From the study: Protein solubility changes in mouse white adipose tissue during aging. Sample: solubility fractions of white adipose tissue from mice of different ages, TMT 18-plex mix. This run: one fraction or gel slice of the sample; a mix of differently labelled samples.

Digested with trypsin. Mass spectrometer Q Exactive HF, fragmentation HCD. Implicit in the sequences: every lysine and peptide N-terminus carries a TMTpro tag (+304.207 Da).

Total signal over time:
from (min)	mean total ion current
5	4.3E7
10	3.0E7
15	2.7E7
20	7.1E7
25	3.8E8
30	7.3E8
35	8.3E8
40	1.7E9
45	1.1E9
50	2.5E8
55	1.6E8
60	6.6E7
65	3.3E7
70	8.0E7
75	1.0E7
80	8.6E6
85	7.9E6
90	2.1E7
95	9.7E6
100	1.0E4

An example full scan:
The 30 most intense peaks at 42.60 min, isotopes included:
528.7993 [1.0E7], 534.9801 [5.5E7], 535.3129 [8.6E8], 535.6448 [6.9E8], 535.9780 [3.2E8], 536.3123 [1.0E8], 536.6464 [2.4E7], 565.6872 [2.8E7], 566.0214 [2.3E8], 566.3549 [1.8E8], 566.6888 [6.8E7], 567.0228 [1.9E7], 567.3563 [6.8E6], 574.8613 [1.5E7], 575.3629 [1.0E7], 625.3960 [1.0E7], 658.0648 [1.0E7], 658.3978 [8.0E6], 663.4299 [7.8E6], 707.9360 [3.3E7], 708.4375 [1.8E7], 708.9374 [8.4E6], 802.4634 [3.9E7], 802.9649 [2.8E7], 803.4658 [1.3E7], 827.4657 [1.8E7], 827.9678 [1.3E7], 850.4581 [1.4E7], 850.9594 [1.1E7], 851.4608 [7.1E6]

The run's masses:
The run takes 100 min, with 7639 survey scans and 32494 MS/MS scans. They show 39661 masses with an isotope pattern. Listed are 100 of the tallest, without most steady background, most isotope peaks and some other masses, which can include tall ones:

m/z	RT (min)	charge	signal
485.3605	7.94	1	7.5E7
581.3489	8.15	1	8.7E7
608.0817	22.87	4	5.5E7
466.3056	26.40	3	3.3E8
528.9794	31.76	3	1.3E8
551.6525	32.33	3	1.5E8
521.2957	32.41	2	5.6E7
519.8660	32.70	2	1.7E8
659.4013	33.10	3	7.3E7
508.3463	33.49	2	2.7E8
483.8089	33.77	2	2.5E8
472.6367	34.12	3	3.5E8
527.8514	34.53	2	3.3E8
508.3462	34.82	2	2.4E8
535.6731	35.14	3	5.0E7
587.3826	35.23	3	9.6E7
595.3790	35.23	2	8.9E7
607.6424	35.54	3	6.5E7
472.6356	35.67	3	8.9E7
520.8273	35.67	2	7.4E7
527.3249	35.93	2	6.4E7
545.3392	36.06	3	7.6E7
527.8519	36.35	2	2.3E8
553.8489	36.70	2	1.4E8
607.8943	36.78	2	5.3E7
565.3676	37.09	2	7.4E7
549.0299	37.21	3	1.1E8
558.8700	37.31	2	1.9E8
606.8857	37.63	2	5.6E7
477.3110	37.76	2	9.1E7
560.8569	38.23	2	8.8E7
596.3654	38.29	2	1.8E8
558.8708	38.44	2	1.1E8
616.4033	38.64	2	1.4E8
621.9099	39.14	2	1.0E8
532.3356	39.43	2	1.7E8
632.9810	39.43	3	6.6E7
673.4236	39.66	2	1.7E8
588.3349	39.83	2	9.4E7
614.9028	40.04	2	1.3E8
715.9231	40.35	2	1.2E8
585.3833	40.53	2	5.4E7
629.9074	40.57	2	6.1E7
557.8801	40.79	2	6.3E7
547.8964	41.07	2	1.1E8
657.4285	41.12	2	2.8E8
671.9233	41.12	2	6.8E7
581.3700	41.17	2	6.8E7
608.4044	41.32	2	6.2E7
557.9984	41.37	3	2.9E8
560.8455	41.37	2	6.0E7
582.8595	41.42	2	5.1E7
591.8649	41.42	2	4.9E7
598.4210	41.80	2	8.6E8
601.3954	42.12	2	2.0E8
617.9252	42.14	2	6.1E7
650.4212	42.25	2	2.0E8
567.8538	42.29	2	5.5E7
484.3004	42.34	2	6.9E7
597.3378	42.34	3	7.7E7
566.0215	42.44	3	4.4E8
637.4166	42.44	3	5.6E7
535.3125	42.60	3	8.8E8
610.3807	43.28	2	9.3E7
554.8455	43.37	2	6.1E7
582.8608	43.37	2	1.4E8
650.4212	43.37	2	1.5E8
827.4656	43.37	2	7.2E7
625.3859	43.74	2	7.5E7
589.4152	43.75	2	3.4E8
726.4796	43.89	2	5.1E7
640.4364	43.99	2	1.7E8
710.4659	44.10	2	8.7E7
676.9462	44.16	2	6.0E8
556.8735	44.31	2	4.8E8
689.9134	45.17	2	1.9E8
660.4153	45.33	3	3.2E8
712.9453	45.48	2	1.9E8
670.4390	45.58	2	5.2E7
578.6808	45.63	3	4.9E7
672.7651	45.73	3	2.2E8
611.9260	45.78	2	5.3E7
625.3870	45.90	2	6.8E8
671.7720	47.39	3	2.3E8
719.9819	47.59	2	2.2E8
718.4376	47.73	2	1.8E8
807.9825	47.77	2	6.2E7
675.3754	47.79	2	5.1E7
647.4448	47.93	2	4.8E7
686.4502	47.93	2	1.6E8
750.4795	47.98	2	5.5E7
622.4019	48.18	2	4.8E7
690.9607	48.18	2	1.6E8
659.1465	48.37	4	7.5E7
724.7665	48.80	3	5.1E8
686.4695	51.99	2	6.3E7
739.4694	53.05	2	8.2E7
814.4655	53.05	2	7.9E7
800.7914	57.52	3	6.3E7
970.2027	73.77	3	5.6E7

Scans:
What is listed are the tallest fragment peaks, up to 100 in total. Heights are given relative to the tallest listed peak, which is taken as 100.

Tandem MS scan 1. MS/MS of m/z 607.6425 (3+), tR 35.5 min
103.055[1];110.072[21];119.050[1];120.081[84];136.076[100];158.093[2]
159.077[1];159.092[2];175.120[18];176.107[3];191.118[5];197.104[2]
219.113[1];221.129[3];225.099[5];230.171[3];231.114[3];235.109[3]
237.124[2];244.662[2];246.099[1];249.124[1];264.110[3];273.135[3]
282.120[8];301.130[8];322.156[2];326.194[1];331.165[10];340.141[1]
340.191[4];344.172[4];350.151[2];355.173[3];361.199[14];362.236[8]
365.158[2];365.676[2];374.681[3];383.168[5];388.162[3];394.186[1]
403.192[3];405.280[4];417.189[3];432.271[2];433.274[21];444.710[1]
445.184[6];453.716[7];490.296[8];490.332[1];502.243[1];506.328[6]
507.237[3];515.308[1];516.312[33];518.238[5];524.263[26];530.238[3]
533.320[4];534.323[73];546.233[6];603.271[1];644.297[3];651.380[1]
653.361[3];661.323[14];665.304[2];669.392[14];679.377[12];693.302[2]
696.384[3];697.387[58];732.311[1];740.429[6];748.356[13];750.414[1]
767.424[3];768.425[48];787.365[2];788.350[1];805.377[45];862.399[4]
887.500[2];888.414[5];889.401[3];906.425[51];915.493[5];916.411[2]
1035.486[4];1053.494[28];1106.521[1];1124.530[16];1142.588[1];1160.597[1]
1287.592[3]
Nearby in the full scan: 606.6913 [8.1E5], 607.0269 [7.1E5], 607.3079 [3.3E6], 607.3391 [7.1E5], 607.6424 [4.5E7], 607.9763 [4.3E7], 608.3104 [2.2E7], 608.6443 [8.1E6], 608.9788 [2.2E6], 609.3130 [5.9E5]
Peptide matches: {"GATYAFTGSHYWR": "very strong, 99%"}
Fragment ions: 110.072 -> imm(H), 120.081 -> imm(F), 136.076 -> imm(Y), 158.093 -> y1-NH3+, 159.077 -> int TG, 159.092 -> imm(W), 175.120 -> y1+, 191.118 -> int AF-CO, 197.104 -> int SH-CO, 219.113 -> int AF, 221.129 -> int FT-CO, 225.099 -> int SH, 231.114 -> int FT-H2O, 235.109 -> int YA, 249.124 -> int FT, 264.110 -> int GSH-H2O, 273.135 -> int HY-CO, 282.120 -> int GSH, 301.130 -> int HY, 322.156 -> int YW-CO, 331.165 -> y4++, 344.172 -> y2-NH3+, 350.151 -> int YW, 361.199 -> y2+, 362.236 -> b1+, 365.676 -> y5-H2O++, 374.681 -> y5++, 383.168 -> int TGSH, 388.162 -> int SHY, 394.186 -> y6-H2O++, 403.192 -> y6++, 405.280 -> a2+, 433.274 -> b2+, 444.710 -> y7-H2O++, 445.184 -> int GSHY, 453.716 -> y7++, 506.328 -> a3+, 507.237 -> y3-NH3+, 516.312 -> b3-H2O+, 524.263 -> y3+, 534.323 -> b3+, 644.297 -> y10++, 661.323 -> y4+, 669.392 -> a4+, 679.377 -> b4-H2O+, 697.387 -> b4+, 740.429 -> a5+, 748.356 -> y5+, 750.414 -> b5-H2O+, 768.425 -> b5+, 787.365 -> y6-H2O+, 788.350 -> y6-NH3+, 805.377 -> y6+, 887.500 -> a6+, 888.414 -> y7-H2O+, 889.401 -> y7-NH3+, 906.425 -> y7+, 915.493 -> b6+, 1035.486 -> y8-H2O+, 1053.494 -> y8+, 1106.521 -> y9-H2O+, 1124.530 -> y9+, 1142.588 -> b9-H2O+, 1160.597 -> b9+, 1287.592 -> y10+

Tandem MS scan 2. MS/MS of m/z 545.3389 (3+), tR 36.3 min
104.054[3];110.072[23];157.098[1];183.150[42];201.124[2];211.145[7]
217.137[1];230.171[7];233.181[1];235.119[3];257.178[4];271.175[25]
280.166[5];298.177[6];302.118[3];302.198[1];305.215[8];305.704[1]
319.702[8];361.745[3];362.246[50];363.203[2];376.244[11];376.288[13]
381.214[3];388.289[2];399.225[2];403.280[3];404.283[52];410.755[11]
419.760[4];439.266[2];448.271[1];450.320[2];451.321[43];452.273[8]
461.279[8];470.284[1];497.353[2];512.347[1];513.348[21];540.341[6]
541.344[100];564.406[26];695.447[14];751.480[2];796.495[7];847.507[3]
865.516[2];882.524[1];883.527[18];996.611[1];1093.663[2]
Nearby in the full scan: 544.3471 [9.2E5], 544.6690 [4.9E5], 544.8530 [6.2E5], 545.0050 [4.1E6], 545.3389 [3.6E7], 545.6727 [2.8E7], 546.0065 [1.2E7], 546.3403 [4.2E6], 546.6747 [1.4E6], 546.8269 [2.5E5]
Peptide matches: {"VHPISTMIK": "very strong, 99%"}
Fragment ions: 104.054 -> imm(M), 110.072 -> imm(H), 183.150 -> int PI-CO, 201.124 -> int IS, 211.145 -> int PI, 235.119 -> int HP, 271.175 -> b2++, 280.166 -> int PIS-H2O, 298.177 -> int PIS, 305.215 -> tag ion, 319.702 -> b3++, 376.244 -> b4++, 376.288 -> a1+, 399.225 -> int PIST, 404.283 -> b1+, 410.755 -> b5-H2O++, 419.760 -> b5++, 451.321 -> y1+, 461.279 -> b6-H2O++, 470.284 -> b6++, 513.348 -> a2+, 541.344 -> b2+, 564.406 -> y2+, 695.447 -> y3+, 751.480 -> b4+, 796.495 -> y4+, 865.516 -> y5-H2O+, 883.527 -> y5+, 996.611 -> y6+, 1093.663 -> y7+

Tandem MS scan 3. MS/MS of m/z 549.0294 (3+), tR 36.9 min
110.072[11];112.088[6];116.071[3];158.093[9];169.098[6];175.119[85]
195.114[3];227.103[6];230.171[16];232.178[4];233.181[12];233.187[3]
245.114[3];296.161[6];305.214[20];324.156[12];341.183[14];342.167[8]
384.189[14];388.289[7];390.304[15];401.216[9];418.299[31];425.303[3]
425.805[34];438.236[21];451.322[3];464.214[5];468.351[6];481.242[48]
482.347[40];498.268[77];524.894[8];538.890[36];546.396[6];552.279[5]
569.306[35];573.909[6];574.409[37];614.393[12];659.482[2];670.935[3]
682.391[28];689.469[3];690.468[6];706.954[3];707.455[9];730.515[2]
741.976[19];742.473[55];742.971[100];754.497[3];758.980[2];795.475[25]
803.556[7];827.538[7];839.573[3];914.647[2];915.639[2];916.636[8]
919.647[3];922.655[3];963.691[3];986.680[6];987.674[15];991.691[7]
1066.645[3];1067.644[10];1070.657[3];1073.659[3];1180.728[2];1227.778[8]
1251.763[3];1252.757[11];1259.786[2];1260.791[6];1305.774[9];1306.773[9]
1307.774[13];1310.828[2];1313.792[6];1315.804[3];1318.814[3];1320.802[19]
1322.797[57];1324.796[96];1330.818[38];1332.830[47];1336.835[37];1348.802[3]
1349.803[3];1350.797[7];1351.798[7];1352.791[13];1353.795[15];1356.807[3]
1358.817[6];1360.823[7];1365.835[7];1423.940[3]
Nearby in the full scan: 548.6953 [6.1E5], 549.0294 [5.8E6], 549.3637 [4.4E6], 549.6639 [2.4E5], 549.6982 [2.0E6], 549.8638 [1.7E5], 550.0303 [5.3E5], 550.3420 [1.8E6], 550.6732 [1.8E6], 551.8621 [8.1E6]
Peptide matches: {"IKIIAPPER": "very strong, 99%"}
Fragment ions: 112.088 -> imm(R-NH3), 158.093 -> y1-NH3+, 175.119 -> y1+, 305.214 -> tag ion, 324.156 -> int PPE, 384.189 -> y3-NH3+, 390.304 -> a1+, 401.216 -> y3+, 418.299 -> b1+, 425.805 -> b2++, 481.242 -> y4-NH3+, 482.347 -> b3++, 498.268 -> y4+, 538.890 -> b4++, 552.279 -> y5-NH3+, 569.306 -> y5+, 574.409 -> b5++, 614.393 -> y8++, 659.482 -> int KII, 682.391 -> y6+, 730.515 -> int KIIA, 795.475 -> y7+, 963.691 -> b3+, 1227.778 -> y8+

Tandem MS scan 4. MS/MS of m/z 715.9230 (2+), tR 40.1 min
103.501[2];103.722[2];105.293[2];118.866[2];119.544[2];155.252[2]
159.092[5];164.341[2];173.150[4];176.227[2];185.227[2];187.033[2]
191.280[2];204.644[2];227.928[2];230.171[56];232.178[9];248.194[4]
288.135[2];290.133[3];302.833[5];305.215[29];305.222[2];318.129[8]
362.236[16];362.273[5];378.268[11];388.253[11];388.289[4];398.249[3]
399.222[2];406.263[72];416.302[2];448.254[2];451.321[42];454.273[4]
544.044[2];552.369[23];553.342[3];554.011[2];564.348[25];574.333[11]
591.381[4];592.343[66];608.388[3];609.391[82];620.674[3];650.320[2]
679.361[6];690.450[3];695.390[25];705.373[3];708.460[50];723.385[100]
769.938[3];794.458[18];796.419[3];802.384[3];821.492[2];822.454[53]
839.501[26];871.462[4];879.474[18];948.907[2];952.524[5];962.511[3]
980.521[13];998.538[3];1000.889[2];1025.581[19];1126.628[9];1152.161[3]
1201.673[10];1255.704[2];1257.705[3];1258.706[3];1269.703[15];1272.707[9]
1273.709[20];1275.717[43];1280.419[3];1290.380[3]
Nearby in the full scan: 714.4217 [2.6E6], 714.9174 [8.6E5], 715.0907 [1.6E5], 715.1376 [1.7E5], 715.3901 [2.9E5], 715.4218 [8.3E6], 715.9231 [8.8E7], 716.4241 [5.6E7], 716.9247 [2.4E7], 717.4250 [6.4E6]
Peptide matches: {"TWMVGTK": "very strong, 99%"}
Fragment ions: 159.092 -> imm(W), 290.133 -> int WM-CO, 305.215 -> tag ion, 318.129 -> int WM, 378.268 -> a1+, 406.263 -> b1+, 451.321 -> y1+, 552.369 -> y2+, 564.348 -> a2+, 574.333 -> b2-H2O+, 591.381 -> y3-H2O+, 592.343 -> b2+, 609.391 -> y3+, 690.450 -> y4-H2O+, 695.390 -> a3+, 705.373 -> b3-H2O+, 708.460 -> y4+, 723.385 -> b3+, 794.458 -> a4+, 821.492 -> y5-H2O+, 822.454 -> b4+, 839.501 -> y5+, 879.474 -> b5+, 952.524 -> a6+, 962.511 -> b6-H2O+, 980.521 -> b6+, 1025.581 -> y6+

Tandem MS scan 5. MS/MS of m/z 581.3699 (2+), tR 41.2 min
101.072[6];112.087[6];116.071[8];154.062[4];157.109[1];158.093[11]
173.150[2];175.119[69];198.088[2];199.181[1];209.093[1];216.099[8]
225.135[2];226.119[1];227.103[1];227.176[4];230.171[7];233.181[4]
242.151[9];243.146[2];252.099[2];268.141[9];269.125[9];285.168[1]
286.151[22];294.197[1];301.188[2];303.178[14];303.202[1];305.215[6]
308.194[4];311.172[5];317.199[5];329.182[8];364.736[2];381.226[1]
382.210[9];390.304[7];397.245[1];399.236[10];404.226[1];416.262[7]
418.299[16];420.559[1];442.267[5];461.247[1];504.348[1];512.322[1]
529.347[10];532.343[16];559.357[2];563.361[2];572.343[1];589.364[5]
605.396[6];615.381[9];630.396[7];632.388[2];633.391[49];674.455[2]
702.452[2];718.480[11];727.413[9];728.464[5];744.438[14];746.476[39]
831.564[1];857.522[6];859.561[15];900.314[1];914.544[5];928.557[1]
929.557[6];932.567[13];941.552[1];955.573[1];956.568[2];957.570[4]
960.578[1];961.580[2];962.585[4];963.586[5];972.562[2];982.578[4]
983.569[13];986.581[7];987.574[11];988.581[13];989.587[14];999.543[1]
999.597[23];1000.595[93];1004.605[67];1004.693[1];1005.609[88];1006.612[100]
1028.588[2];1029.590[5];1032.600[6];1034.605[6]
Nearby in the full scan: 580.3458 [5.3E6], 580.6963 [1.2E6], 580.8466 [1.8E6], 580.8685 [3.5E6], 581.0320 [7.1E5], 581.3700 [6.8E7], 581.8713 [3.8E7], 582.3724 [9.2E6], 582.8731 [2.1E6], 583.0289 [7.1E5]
Peptide matches: {"LNTLLQR": "very strong, 99%"}
Fragment ions: 101.072 -> imm(Q), 112.087 -> imm(R-NH3), 157.109 -> y1-H2O+, 158.093 -> y1-NH3+, 175.119 -> y1+, 285.168 -> y2-H2O+, 286.151 -> y2-NH3+, 303.178 -> y2+, 305.215 -> tag ion, 311.172 -> int NTL-H2O, 329.182 -> int NTL, 390.304 -> a1+, 399.236 -> y3-NH3+, 416.262 -> y3+, 418.299 -> b1+, 442.267 -> int NTLL, 504.348 -> a2+, 512.322 -> y4-NH3+, 529.347 -> y4+, 532.343 -> b2+, 605.396 -> a3+, 615.381 -> b3-H2O+, 630.396 -> y5+, 633.391 -> b3+, 718.480 -> a4+, 727.413 -> y6-NH3+, 728.464 -> b4-H2O+, 744.438 -> y6+, 746.476 -> b4+, 831.564 -> a5+, 859.561 -> b5+

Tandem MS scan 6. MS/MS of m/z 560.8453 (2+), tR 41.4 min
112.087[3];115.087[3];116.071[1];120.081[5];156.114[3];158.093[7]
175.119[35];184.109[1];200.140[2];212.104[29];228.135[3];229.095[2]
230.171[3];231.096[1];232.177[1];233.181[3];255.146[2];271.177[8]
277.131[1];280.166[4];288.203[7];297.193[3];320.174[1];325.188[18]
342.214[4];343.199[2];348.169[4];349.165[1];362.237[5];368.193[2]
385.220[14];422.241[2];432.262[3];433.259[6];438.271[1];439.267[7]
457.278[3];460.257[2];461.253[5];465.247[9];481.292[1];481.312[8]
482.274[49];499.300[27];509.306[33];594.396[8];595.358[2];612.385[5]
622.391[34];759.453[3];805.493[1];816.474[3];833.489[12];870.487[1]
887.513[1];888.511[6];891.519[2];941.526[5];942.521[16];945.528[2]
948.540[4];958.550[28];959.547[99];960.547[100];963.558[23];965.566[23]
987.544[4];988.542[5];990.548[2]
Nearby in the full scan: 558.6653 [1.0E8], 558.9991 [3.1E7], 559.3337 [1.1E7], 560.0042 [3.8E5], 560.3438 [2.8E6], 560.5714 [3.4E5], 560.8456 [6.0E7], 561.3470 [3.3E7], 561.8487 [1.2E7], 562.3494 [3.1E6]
Peptide matches: {"GFIPNIR": "very strong, 98%"}
Fragment ions: 112.087 -> imm(R-NH3), 120.081 -> imm(F), 158.093 -> y1-NH3+, 175.119 -> y1+, 271.177 -> y2-NH3+, 288.203 -> y2+, 325.188 -> int IPN, 362.237 -> b1+, 385.220 -> y3-NH3+, 438.271 -> int IPNI, 481.292 -> y4-H2O+, 481.312 -> a2+, 482.274 -> y4-NH3+, 499.300 -> y4+, 509.306 -> b2+, 594.396 -> a3+, 595.358 -> y5-NH3+, 612.385 -> y5+, 622.391 -> b3+, 759.453 -> y6+, 805.493 -> a5+, 833.489 -> b5+

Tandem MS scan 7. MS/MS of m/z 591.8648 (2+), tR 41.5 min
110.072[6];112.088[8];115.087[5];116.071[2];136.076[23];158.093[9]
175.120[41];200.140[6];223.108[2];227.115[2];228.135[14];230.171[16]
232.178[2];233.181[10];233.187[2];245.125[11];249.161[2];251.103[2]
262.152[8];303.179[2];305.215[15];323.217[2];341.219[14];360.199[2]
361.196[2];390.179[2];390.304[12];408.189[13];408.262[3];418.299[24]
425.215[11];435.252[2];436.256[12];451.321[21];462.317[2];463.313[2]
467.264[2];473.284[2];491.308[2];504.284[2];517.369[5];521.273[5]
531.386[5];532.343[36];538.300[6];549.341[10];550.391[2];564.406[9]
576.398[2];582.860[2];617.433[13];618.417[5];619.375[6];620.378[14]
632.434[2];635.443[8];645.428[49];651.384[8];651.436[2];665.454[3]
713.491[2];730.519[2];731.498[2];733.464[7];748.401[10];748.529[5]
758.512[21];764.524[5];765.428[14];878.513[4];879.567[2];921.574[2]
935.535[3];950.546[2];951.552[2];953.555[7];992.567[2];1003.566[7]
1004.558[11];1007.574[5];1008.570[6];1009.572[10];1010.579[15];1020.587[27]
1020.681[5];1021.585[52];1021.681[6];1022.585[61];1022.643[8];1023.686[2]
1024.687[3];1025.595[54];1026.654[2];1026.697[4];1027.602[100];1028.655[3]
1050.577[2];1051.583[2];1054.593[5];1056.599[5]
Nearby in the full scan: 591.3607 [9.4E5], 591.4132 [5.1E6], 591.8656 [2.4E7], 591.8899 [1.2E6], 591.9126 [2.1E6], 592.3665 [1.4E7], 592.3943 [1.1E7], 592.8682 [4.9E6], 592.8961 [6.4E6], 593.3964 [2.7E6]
Peptide matches: {"INLIYSR": "very strong, 99%"}
Fragment ions: 112.088 -> imm(R-NH3), 136.076 -> imm(Y), 158.093 -> y1-NH3+, 175.120 -> y1+, 245.125 -> y2-NH3+, 262.152 -> y2+, 305.215 -> tag ion, 341.219 -> int NLI, 390.304 -> a1+, 408.189 -> y3-NH3+, 418.299 -> b1+, 425.215 -> y3+, 504.284 -> int NLIY, 521.273 -> y4-NH3+, 532.343 -> b2+, 538.300 -> y4+, 582.860 -> prec-H2O++, 617.433 -> a3+, 645.428 -> b3+, 651.384 -> y5+, 730.519 -> a4+, 748.401 -> y6-NH3+, 758.512 -> b4+, 765.428 -> y6+, 921.574 -> b5+

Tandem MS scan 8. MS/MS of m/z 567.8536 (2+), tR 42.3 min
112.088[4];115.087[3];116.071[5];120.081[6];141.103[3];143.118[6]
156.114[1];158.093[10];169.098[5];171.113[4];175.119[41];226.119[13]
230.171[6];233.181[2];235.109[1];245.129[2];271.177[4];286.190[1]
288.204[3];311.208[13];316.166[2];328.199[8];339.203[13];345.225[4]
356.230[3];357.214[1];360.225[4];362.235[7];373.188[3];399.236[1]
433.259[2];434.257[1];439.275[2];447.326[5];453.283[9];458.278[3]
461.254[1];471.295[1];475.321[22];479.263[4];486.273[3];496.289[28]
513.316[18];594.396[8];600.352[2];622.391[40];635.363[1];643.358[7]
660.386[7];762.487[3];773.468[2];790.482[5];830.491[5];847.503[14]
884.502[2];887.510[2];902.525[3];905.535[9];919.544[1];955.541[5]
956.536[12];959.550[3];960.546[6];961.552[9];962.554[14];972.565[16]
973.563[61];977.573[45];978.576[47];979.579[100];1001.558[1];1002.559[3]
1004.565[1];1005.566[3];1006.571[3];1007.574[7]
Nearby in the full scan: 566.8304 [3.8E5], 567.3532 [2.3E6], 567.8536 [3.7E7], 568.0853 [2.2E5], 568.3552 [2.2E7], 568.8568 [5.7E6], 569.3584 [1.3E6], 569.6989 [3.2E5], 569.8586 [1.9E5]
Peptide matches: {"GLFPAGIR": "very strong, 99%"}
Fragment ions: 112.088 -> imm(R-NH3), 120.081 -> imm(F), 158.093 -> y1-NH3+, 175.119 -> y1+, 226.119 -> int PAG, 271.177 -> y2-NH3+, 288.204 -> y2+, 316.166 -> int FPA, 328.199 -> y3-NH3+, 339.203 -> int PAGI, 345.225 -> y3+, 362.235 -> b1+, 373.188 -> int FPAG, 399.236 -> y4-NH3+, 447.326 -> a2+, 475.321 -> b2+, 496.289 -> y5-NH3+, 513.316 -> y5+, 594.396 -> a3+, 622.391 -> b3+, 643.358 -> y6-NH3+, 660.386 -> y6+, 762.487 -> a5+, 773.468 -> y7+, 790.482 -> b5+, 847.503 -> b6+

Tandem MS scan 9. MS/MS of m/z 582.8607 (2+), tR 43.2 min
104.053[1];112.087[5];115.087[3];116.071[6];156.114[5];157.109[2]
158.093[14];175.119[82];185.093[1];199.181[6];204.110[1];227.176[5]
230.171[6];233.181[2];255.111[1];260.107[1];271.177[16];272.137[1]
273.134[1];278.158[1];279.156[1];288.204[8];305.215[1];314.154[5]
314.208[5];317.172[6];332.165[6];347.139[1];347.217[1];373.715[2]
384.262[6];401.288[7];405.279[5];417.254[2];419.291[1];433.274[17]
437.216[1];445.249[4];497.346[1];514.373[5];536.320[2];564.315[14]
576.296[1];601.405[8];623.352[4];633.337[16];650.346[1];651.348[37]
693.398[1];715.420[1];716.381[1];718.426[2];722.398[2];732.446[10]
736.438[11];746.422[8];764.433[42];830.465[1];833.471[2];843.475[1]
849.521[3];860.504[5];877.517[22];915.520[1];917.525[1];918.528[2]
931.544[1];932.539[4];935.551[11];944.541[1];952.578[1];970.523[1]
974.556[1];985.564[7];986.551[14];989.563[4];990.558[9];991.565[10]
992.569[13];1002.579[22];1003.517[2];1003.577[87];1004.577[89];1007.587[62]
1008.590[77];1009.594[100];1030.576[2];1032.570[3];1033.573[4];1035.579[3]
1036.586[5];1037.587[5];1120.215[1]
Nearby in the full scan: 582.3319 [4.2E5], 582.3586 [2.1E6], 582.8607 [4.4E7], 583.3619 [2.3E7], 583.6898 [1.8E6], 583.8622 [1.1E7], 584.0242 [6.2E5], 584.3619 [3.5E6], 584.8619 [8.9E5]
Peptide matches: {"QMSLLLR": "very strong, 99%"}
Fragment ions: 104.053 -> imm(M), 112.087 -> imm(R-NH3), 157.109 -> y1-H2O+, 158.093 -> y1-NH3+, 175.119 -> y1+, 271.177 -> y2-NH3+, 288.204 -> y2+, 305.215 -> tag ion, 314.154 -> int MSL-H2O, 314.208 -> int SLL, 332.165 -> int MSL, 384.262 -> y3-NH3+, 401.288 -> y3+, 405.279 -> a1+, 433.274 -> b1+, 445.249 -> int MSLL, 497.346 -> y4-NH3+, 514.373 -> y4+, 536.320 -> a2+, 564.315 -> b2+, 601.405 -> y5+, 623.352 -> a3+, 633.337 -> b3-H2O+, 651.348 -> b3+, 715.420 -> y6-NH3+, 732.446 -> y6+, 736.438 -> a4+, 746.422 -> b4-H2O+, 764.433 -> b4+, 849.521 -> a5+, 877.517 -> b5+

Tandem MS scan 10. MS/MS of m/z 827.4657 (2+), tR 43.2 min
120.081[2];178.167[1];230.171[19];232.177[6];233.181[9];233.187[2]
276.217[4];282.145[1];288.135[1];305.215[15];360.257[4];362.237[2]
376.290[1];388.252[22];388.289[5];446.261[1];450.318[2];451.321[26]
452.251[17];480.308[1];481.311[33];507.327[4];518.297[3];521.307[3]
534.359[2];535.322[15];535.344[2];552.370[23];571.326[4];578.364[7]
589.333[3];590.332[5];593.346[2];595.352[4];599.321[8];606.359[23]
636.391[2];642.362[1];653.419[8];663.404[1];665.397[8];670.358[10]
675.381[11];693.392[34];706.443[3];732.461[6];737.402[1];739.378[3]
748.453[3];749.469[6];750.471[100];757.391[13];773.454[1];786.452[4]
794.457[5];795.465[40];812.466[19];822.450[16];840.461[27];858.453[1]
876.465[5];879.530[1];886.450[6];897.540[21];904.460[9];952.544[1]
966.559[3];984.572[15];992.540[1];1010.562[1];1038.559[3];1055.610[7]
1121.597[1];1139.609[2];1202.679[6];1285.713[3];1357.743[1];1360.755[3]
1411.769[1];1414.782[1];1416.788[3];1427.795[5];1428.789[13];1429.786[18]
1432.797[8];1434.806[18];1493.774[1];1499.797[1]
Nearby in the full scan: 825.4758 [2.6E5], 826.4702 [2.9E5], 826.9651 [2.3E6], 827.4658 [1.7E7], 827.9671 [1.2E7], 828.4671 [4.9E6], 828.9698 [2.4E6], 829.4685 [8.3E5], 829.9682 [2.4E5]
Peptide matches: {"M[+15.9949]FASFPTTK": "very strong, 99%"}
Fragment ions: 120.081 -> imm(F), 305.215 -> tag ion, 451.321 -> y1+, 452.251 -> b1+, 534.359 -> y2-H2O+, 535.322 -> b2-CH4SO+, 535.344 -> y2-NH3+, 552.370 -> y2+, 571.326 -> a2+, 599.321 -> b2+, 606.359 -> b3-CH4SO+, 636.391 -> y3-NH3+, 642.362 -> a3+, 653.419 -> y3+, 670.358 -> b3+, 693.392 -> b4-CH4SO+, 732.461 -> y4-H2O+, 739.378 -> b4-H2O+, 750.471 -> y4+, 757.391 -> b4+, 795.465 -> prec-CH4SO++, 840.461 -> b5-CH4SO+, 876.465 -> a5+, 879.530 -> y5-H2O+, 886.450 -> b5-H2O+, 897.540 -> y5+, 904.460 -> b5+, 966.559 -> y6-H2O+, 984.572 -> y6+, 1038.559 -> b7-CH4SO+, 1055.610 -> y7+, 1139.609 -> b8-CH4SO+, 1202.679 -> y8+

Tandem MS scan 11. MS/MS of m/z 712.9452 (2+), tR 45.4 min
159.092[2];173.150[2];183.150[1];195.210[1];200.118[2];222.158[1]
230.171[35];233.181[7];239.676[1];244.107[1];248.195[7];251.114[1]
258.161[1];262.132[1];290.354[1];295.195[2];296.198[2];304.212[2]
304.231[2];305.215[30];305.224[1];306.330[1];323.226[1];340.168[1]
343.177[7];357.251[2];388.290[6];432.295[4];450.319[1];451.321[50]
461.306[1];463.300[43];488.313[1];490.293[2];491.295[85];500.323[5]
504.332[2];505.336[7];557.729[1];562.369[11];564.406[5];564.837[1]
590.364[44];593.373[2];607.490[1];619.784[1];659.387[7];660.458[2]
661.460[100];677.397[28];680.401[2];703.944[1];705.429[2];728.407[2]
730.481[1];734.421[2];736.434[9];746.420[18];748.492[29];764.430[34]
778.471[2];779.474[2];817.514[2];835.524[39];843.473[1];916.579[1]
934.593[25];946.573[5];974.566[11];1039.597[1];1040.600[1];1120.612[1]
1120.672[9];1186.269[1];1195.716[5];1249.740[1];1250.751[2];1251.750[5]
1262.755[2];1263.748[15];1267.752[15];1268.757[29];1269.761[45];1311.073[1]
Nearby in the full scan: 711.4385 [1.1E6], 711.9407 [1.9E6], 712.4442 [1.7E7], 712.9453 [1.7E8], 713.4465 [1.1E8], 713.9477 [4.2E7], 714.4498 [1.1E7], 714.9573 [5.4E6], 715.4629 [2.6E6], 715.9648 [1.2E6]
Peptide matches: {"WVSSPLK": "very strong, 99%"}
Fragment ions: 159.092 -> imm(W), 305.215 -> tag ion, 451.321 -> y1+, 463.300 -> a1+, 491.295 -> b1+, 562.369 -> a2+, 564.406 -> y2+, 590.364 -> b2+, 659.387 -> b3-H2O+, 661.460 -> y3+, 677.397 -> b3+, 703.944 -> prec-H2O++, 730.481 -> y4-H2O+, 736.434 -> a4+, 746.420 -> b4-H2O+, 748.492 -> y4+, 764.430 -> b4+, 817.514 -> y5-H2O+, 835.524 -> y5+, 843.473 -> b5-H2O+, 916.579 -> y6-H2O+, 934.593 -> y6+, 946.573 -> a6+, 974.566 -> b6+

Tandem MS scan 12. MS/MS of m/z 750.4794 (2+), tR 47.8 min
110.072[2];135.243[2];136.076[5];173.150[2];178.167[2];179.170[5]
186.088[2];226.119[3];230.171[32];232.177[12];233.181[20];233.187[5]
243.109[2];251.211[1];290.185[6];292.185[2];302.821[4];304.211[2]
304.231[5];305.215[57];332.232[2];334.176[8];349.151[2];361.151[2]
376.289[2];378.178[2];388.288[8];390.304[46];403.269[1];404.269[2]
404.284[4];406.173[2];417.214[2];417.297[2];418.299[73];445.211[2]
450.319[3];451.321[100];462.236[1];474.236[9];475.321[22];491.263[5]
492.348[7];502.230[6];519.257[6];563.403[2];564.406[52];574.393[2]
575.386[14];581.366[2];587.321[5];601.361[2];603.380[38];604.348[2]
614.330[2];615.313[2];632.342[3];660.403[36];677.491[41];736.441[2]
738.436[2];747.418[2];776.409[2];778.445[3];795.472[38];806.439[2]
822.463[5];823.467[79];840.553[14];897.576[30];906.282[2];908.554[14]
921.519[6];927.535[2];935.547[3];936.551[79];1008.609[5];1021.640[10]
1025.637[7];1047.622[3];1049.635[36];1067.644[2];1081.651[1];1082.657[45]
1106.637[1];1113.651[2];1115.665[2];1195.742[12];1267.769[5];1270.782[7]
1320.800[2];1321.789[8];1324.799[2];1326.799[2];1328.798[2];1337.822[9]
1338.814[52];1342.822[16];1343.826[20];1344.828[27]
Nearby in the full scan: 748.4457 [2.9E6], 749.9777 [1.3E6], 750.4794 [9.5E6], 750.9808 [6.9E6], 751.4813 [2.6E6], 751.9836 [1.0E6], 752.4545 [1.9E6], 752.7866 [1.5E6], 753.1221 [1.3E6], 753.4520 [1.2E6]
Peptide matches: {"IGQGYLIK": "very strong, 99%"}
Fragment ions: 136.076 -> imm(Y), 186.088 -> int GQ, 243.109 -> int GQG, 305.215 -> tag ion, 334.176 -> int GYL, 349.151 -> int QGY, 390.304 -> a1+, 406.173 -> int GQGY, 418.299 -> b1+, 451.321 -> y1+, 462.236 -> int QGYL, 475.321 -> b2+, 564.406 -> y2+, 575.386 -> a3+, 603.380 -> b3+, 660.403 -> b4+, 677.491 -> y3+, 795.472 -> a5+, 806.439 -> b5-NH3+, 823.467 -> b5+, 840.553 -> y4+, 897.576 -> y5+, 908.554 -> a6+, 936.551 -> b6+, 1008.609 -> y6-NH3+, 1021.640 -> a7+, 1025.637 -> y6+, 1049.635 -> b7+, 1082.657 -> y7+

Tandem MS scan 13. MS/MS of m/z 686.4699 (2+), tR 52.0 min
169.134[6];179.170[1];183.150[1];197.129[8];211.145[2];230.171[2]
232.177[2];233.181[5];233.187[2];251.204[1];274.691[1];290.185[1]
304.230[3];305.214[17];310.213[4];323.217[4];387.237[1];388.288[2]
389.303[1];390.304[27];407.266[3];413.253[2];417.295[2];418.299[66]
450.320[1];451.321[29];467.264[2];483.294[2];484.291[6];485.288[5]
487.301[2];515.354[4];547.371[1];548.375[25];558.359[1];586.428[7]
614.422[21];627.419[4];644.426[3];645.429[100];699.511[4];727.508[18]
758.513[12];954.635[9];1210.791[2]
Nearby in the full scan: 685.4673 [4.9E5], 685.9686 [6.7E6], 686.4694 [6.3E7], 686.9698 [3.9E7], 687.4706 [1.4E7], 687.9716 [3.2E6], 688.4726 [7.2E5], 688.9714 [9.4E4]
Peptide matches: {"LPVLPPK": "very strong, 99%"}
Fragment ions: 169.134 -> int PV-CO, 183.150 -> int LP-CO, 197.129 -> int PV, 211.145 -> int LP, 305.214 -> tag ion, 310.213 -> int PVL, 390.304 -> a1+, 407.266 -> int PVLP, 418.299 -> b1+, 451.321 -> y1+, 515.354 -> b2+, 548.375 -> y2+, 586.428 -> a3+, 614.422 -> b3+, 627.419 -> y3-H2O+, 645.429 -> y3+, 699.511 -> a4+, 727.508 -> b4+, 758.513 -> y4+, 954.635 -> y6+

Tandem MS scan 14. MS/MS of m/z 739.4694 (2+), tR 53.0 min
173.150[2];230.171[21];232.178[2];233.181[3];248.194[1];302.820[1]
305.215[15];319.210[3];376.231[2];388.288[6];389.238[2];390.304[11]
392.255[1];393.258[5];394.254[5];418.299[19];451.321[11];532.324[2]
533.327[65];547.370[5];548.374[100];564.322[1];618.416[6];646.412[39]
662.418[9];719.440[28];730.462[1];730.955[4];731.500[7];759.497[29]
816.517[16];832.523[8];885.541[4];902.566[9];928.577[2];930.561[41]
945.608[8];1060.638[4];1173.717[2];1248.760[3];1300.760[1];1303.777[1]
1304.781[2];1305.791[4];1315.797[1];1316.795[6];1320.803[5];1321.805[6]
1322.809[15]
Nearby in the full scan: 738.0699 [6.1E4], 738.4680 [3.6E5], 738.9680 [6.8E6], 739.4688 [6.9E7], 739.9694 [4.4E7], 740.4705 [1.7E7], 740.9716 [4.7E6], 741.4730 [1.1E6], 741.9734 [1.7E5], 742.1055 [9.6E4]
Peptide matches: {"LDLLGNPK": "very strong, 99%"}
Fragment ions: 305.215 -> tag ion, 390.304 -> a1+, 418.299 -> b1+, 451.321 -> y1+, 533.327 -> b2+, 548.374 -> y2+, 618.416 -> a3+, 646.412 -> b3+, 662.418 -> y3+, 719.440 -> y4+, 730.462 -> prec-H2O++, 730.955 -> prec-NH3++, 731.500 -> a4+, 759.497 -> b4+, 816.517 -> b5+, 832.523 -> y5+, 902.566 -> a6+, 928.577 -> y6-NH3+, 930.561 -> b6+, 945.608 -> y6+, 1060.638 -> y7+

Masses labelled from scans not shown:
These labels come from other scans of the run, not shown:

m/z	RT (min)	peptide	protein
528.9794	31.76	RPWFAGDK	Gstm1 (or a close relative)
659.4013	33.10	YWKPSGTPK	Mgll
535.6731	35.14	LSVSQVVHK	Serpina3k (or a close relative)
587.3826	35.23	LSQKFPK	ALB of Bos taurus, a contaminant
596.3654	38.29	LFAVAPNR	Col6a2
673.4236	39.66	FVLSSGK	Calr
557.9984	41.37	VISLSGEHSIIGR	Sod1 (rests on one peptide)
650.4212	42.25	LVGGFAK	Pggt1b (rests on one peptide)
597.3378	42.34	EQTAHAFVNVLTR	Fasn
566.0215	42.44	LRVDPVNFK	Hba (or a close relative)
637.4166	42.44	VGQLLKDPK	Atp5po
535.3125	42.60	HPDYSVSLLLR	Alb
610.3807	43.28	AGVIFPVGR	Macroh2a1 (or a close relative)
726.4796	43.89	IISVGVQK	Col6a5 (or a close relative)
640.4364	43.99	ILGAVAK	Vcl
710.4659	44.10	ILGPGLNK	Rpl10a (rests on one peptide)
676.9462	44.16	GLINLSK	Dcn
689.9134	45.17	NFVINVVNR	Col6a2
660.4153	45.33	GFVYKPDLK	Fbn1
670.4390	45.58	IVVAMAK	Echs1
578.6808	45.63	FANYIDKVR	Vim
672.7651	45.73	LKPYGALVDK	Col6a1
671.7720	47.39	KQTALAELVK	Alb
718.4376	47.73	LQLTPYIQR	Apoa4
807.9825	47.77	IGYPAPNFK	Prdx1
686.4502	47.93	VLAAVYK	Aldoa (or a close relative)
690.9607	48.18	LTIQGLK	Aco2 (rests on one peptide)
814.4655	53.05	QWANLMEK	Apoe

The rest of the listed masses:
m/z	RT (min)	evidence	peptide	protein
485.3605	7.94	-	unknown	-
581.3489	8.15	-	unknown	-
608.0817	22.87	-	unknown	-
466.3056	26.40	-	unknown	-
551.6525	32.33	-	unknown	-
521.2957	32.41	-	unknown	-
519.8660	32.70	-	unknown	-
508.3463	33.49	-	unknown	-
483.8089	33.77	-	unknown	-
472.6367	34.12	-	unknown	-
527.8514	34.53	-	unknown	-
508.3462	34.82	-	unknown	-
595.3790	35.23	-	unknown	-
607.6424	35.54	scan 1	GATYAFTGSHYWR	Hpx
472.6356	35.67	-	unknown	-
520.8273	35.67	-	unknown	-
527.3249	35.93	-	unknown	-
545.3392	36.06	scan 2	VHPISTMIK	Ldha
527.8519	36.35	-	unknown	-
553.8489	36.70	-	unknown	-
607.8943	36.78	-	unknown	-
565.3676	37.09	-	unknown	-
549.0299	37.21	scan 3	IKIIAPPER	Actg1 (or a close relative)
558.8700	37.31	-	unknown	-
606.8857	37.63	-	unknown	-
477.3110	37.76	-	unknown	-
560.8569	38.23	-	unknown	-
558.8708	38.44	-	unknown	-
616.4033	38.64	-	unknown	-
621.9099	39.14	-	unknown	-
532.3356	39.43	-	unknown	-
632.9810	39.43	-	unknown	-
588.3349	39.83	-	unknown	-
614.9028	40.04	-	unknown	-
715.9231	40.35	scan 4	TWMVGTK	Ehd2
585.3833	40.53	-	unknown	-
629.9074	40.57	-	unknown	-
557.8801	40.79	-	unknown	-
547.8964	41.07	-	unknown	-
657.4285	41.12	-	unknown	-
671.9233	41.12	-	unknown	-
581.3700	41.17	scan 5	LNTLLQR	Hnrnpu
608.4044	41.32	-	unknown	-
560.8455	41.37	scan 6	GFIPNIR	Fbn1 (or a close relative)
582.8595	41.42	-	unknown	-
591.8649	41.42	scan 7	INLIYSR	Ech1
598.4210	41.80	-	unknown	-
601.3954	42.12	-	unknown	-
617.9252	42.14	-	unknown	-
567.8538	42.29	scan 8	GLFPAGIR	Slc25a10
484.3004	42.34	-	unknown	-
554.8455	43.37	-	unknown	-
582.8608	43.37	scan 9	QMSLLLR	Atp5f1a
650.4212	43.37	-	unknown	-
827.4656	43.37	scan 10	M[+15.9949]FASFPTTK	Hba (or a close relative)
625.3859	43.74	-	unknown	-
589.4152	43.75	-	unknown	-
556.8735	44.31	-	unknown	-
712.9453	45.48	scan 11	WVSSPLK	Fasn (or a close relative)
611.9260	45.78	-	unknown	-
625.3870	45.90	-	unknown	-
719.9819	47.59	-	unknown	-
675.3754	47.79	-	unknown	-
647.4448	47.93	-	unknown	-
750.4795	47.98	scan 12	IGQGYLIK	Rpl3
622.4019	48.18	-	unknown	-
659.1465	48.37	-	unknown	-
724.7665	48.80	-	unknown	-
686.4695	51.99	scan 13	LPVLPPK	Ogn
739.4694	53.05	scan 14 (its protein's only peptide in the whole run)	LDLLGNPK	Ces1d (rests on one peptide)
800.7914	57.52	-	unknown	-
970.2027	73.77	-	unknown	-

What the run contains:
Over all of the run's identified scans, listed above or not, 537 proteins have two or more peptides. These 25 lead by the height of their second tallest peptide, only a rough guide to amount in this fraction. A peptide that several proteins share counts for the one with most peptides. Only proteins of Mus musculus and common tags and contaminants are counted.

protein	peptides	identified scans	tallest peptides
Albumin (Alb, P07724)	13	78	8.8E8 2.3E8 1.6E7
Collagen alpha-2(VI) chain (Col6a2, Q02788)	4	17	1.9E8 1.8E8 9.3E5
Fatty acid synthase (Fasn, P19096)	12	40	1.9E8 7.7E7 4.6E7
Hemoglobin subunit alpha (Hba, P01942)	6	20	4.4E8 7.2E7 2.4E6
Fibrillin-1 (Fbn1, Q61554)	2	8	3.2E8 6.0E7
Apolipoprotein E (Apoe, P08226)	4	60	7.9E7 3.8E7 9.4E5
Collagen alpha-3(VI) chain (Col6a3, E9PWQ3)	14	54	4.5E7 3.8E7 2.5E7
AHNAK nucleoprotein (Ahnak, E9Q616)	14	45	4.1E7 3.5E7 3.4E7
Hemopexin (Hpx, Q91X72)	4	31	6.5E7 3.4E7 1.4E7
Apolipoprotein A-IV (Apoa4, P06728)	5	14	1.8E8 2.9E7 5.1E6
Pregnancy zone protein (Pzp, Q61838)	11	28	4.5E7 2.8E7 2.7E7
Actin, cytoplasmic 2 (Actg1, P63260) (or a close relative)	9	61	1.1E8 2.5E7 7.9E6
Enoyl-CoA hydratase, mitochondrial (Echs1, Q8BH95)	2	12	5.2E7 2.4E7
ATP synthase peripheral stalk subunit OSCP, mitochondrial (Atp5po, Q9DB20)	3	5	5.6E7 2.4E7 1.9E6
Nucleoside diphosphate kinase B (Nme2, Q01768) (or a close relative)	3	8	2.7E8 2.3E7 8.1E5
Glutathione S-transferase Mu 2 (Gstm2, P15626)	2	5	2.7E7 2.3E7
Collagen alpha-5(VI) chain (Col6a5, A6H584)	13	43	5.1E7 2.2E7 8.7E6
Trifunctional enzyme subunit alpha, mitochondrial (Hadha, Q8BMS1)	4	13	2.0E7 1.7E7 1.4E7
Fibrinogen alpha chain (Fga, E9PV24)	4	12	4.1E7 1.7E7 4.3E5
Alpha-aminoadipic semialdehyde dehydrogenase (Aldh7a1, Q9DBF1)	2	9	1.9E7 1.7E7
EH domain-containing protein 2 (Ehd2, Q8BH64)	7	54	1.2E8 1.6E7 3.2E6
Filamin-A (Flna, Q8BTM8)	7	19	1.6E7 1.5E7 6.2E6
Glucose-6-phosphate isomerase (Gpi, P06745)	5	18	3.4E7 1.5E7 1.9E6
Protein disulfide-isomerase A3 (Pdia3, P27773)	3	9	3.1E7 1.5E7 2.7E6
Calreticulin (Calr, P14211)	2	16	1.7E8 1.4E7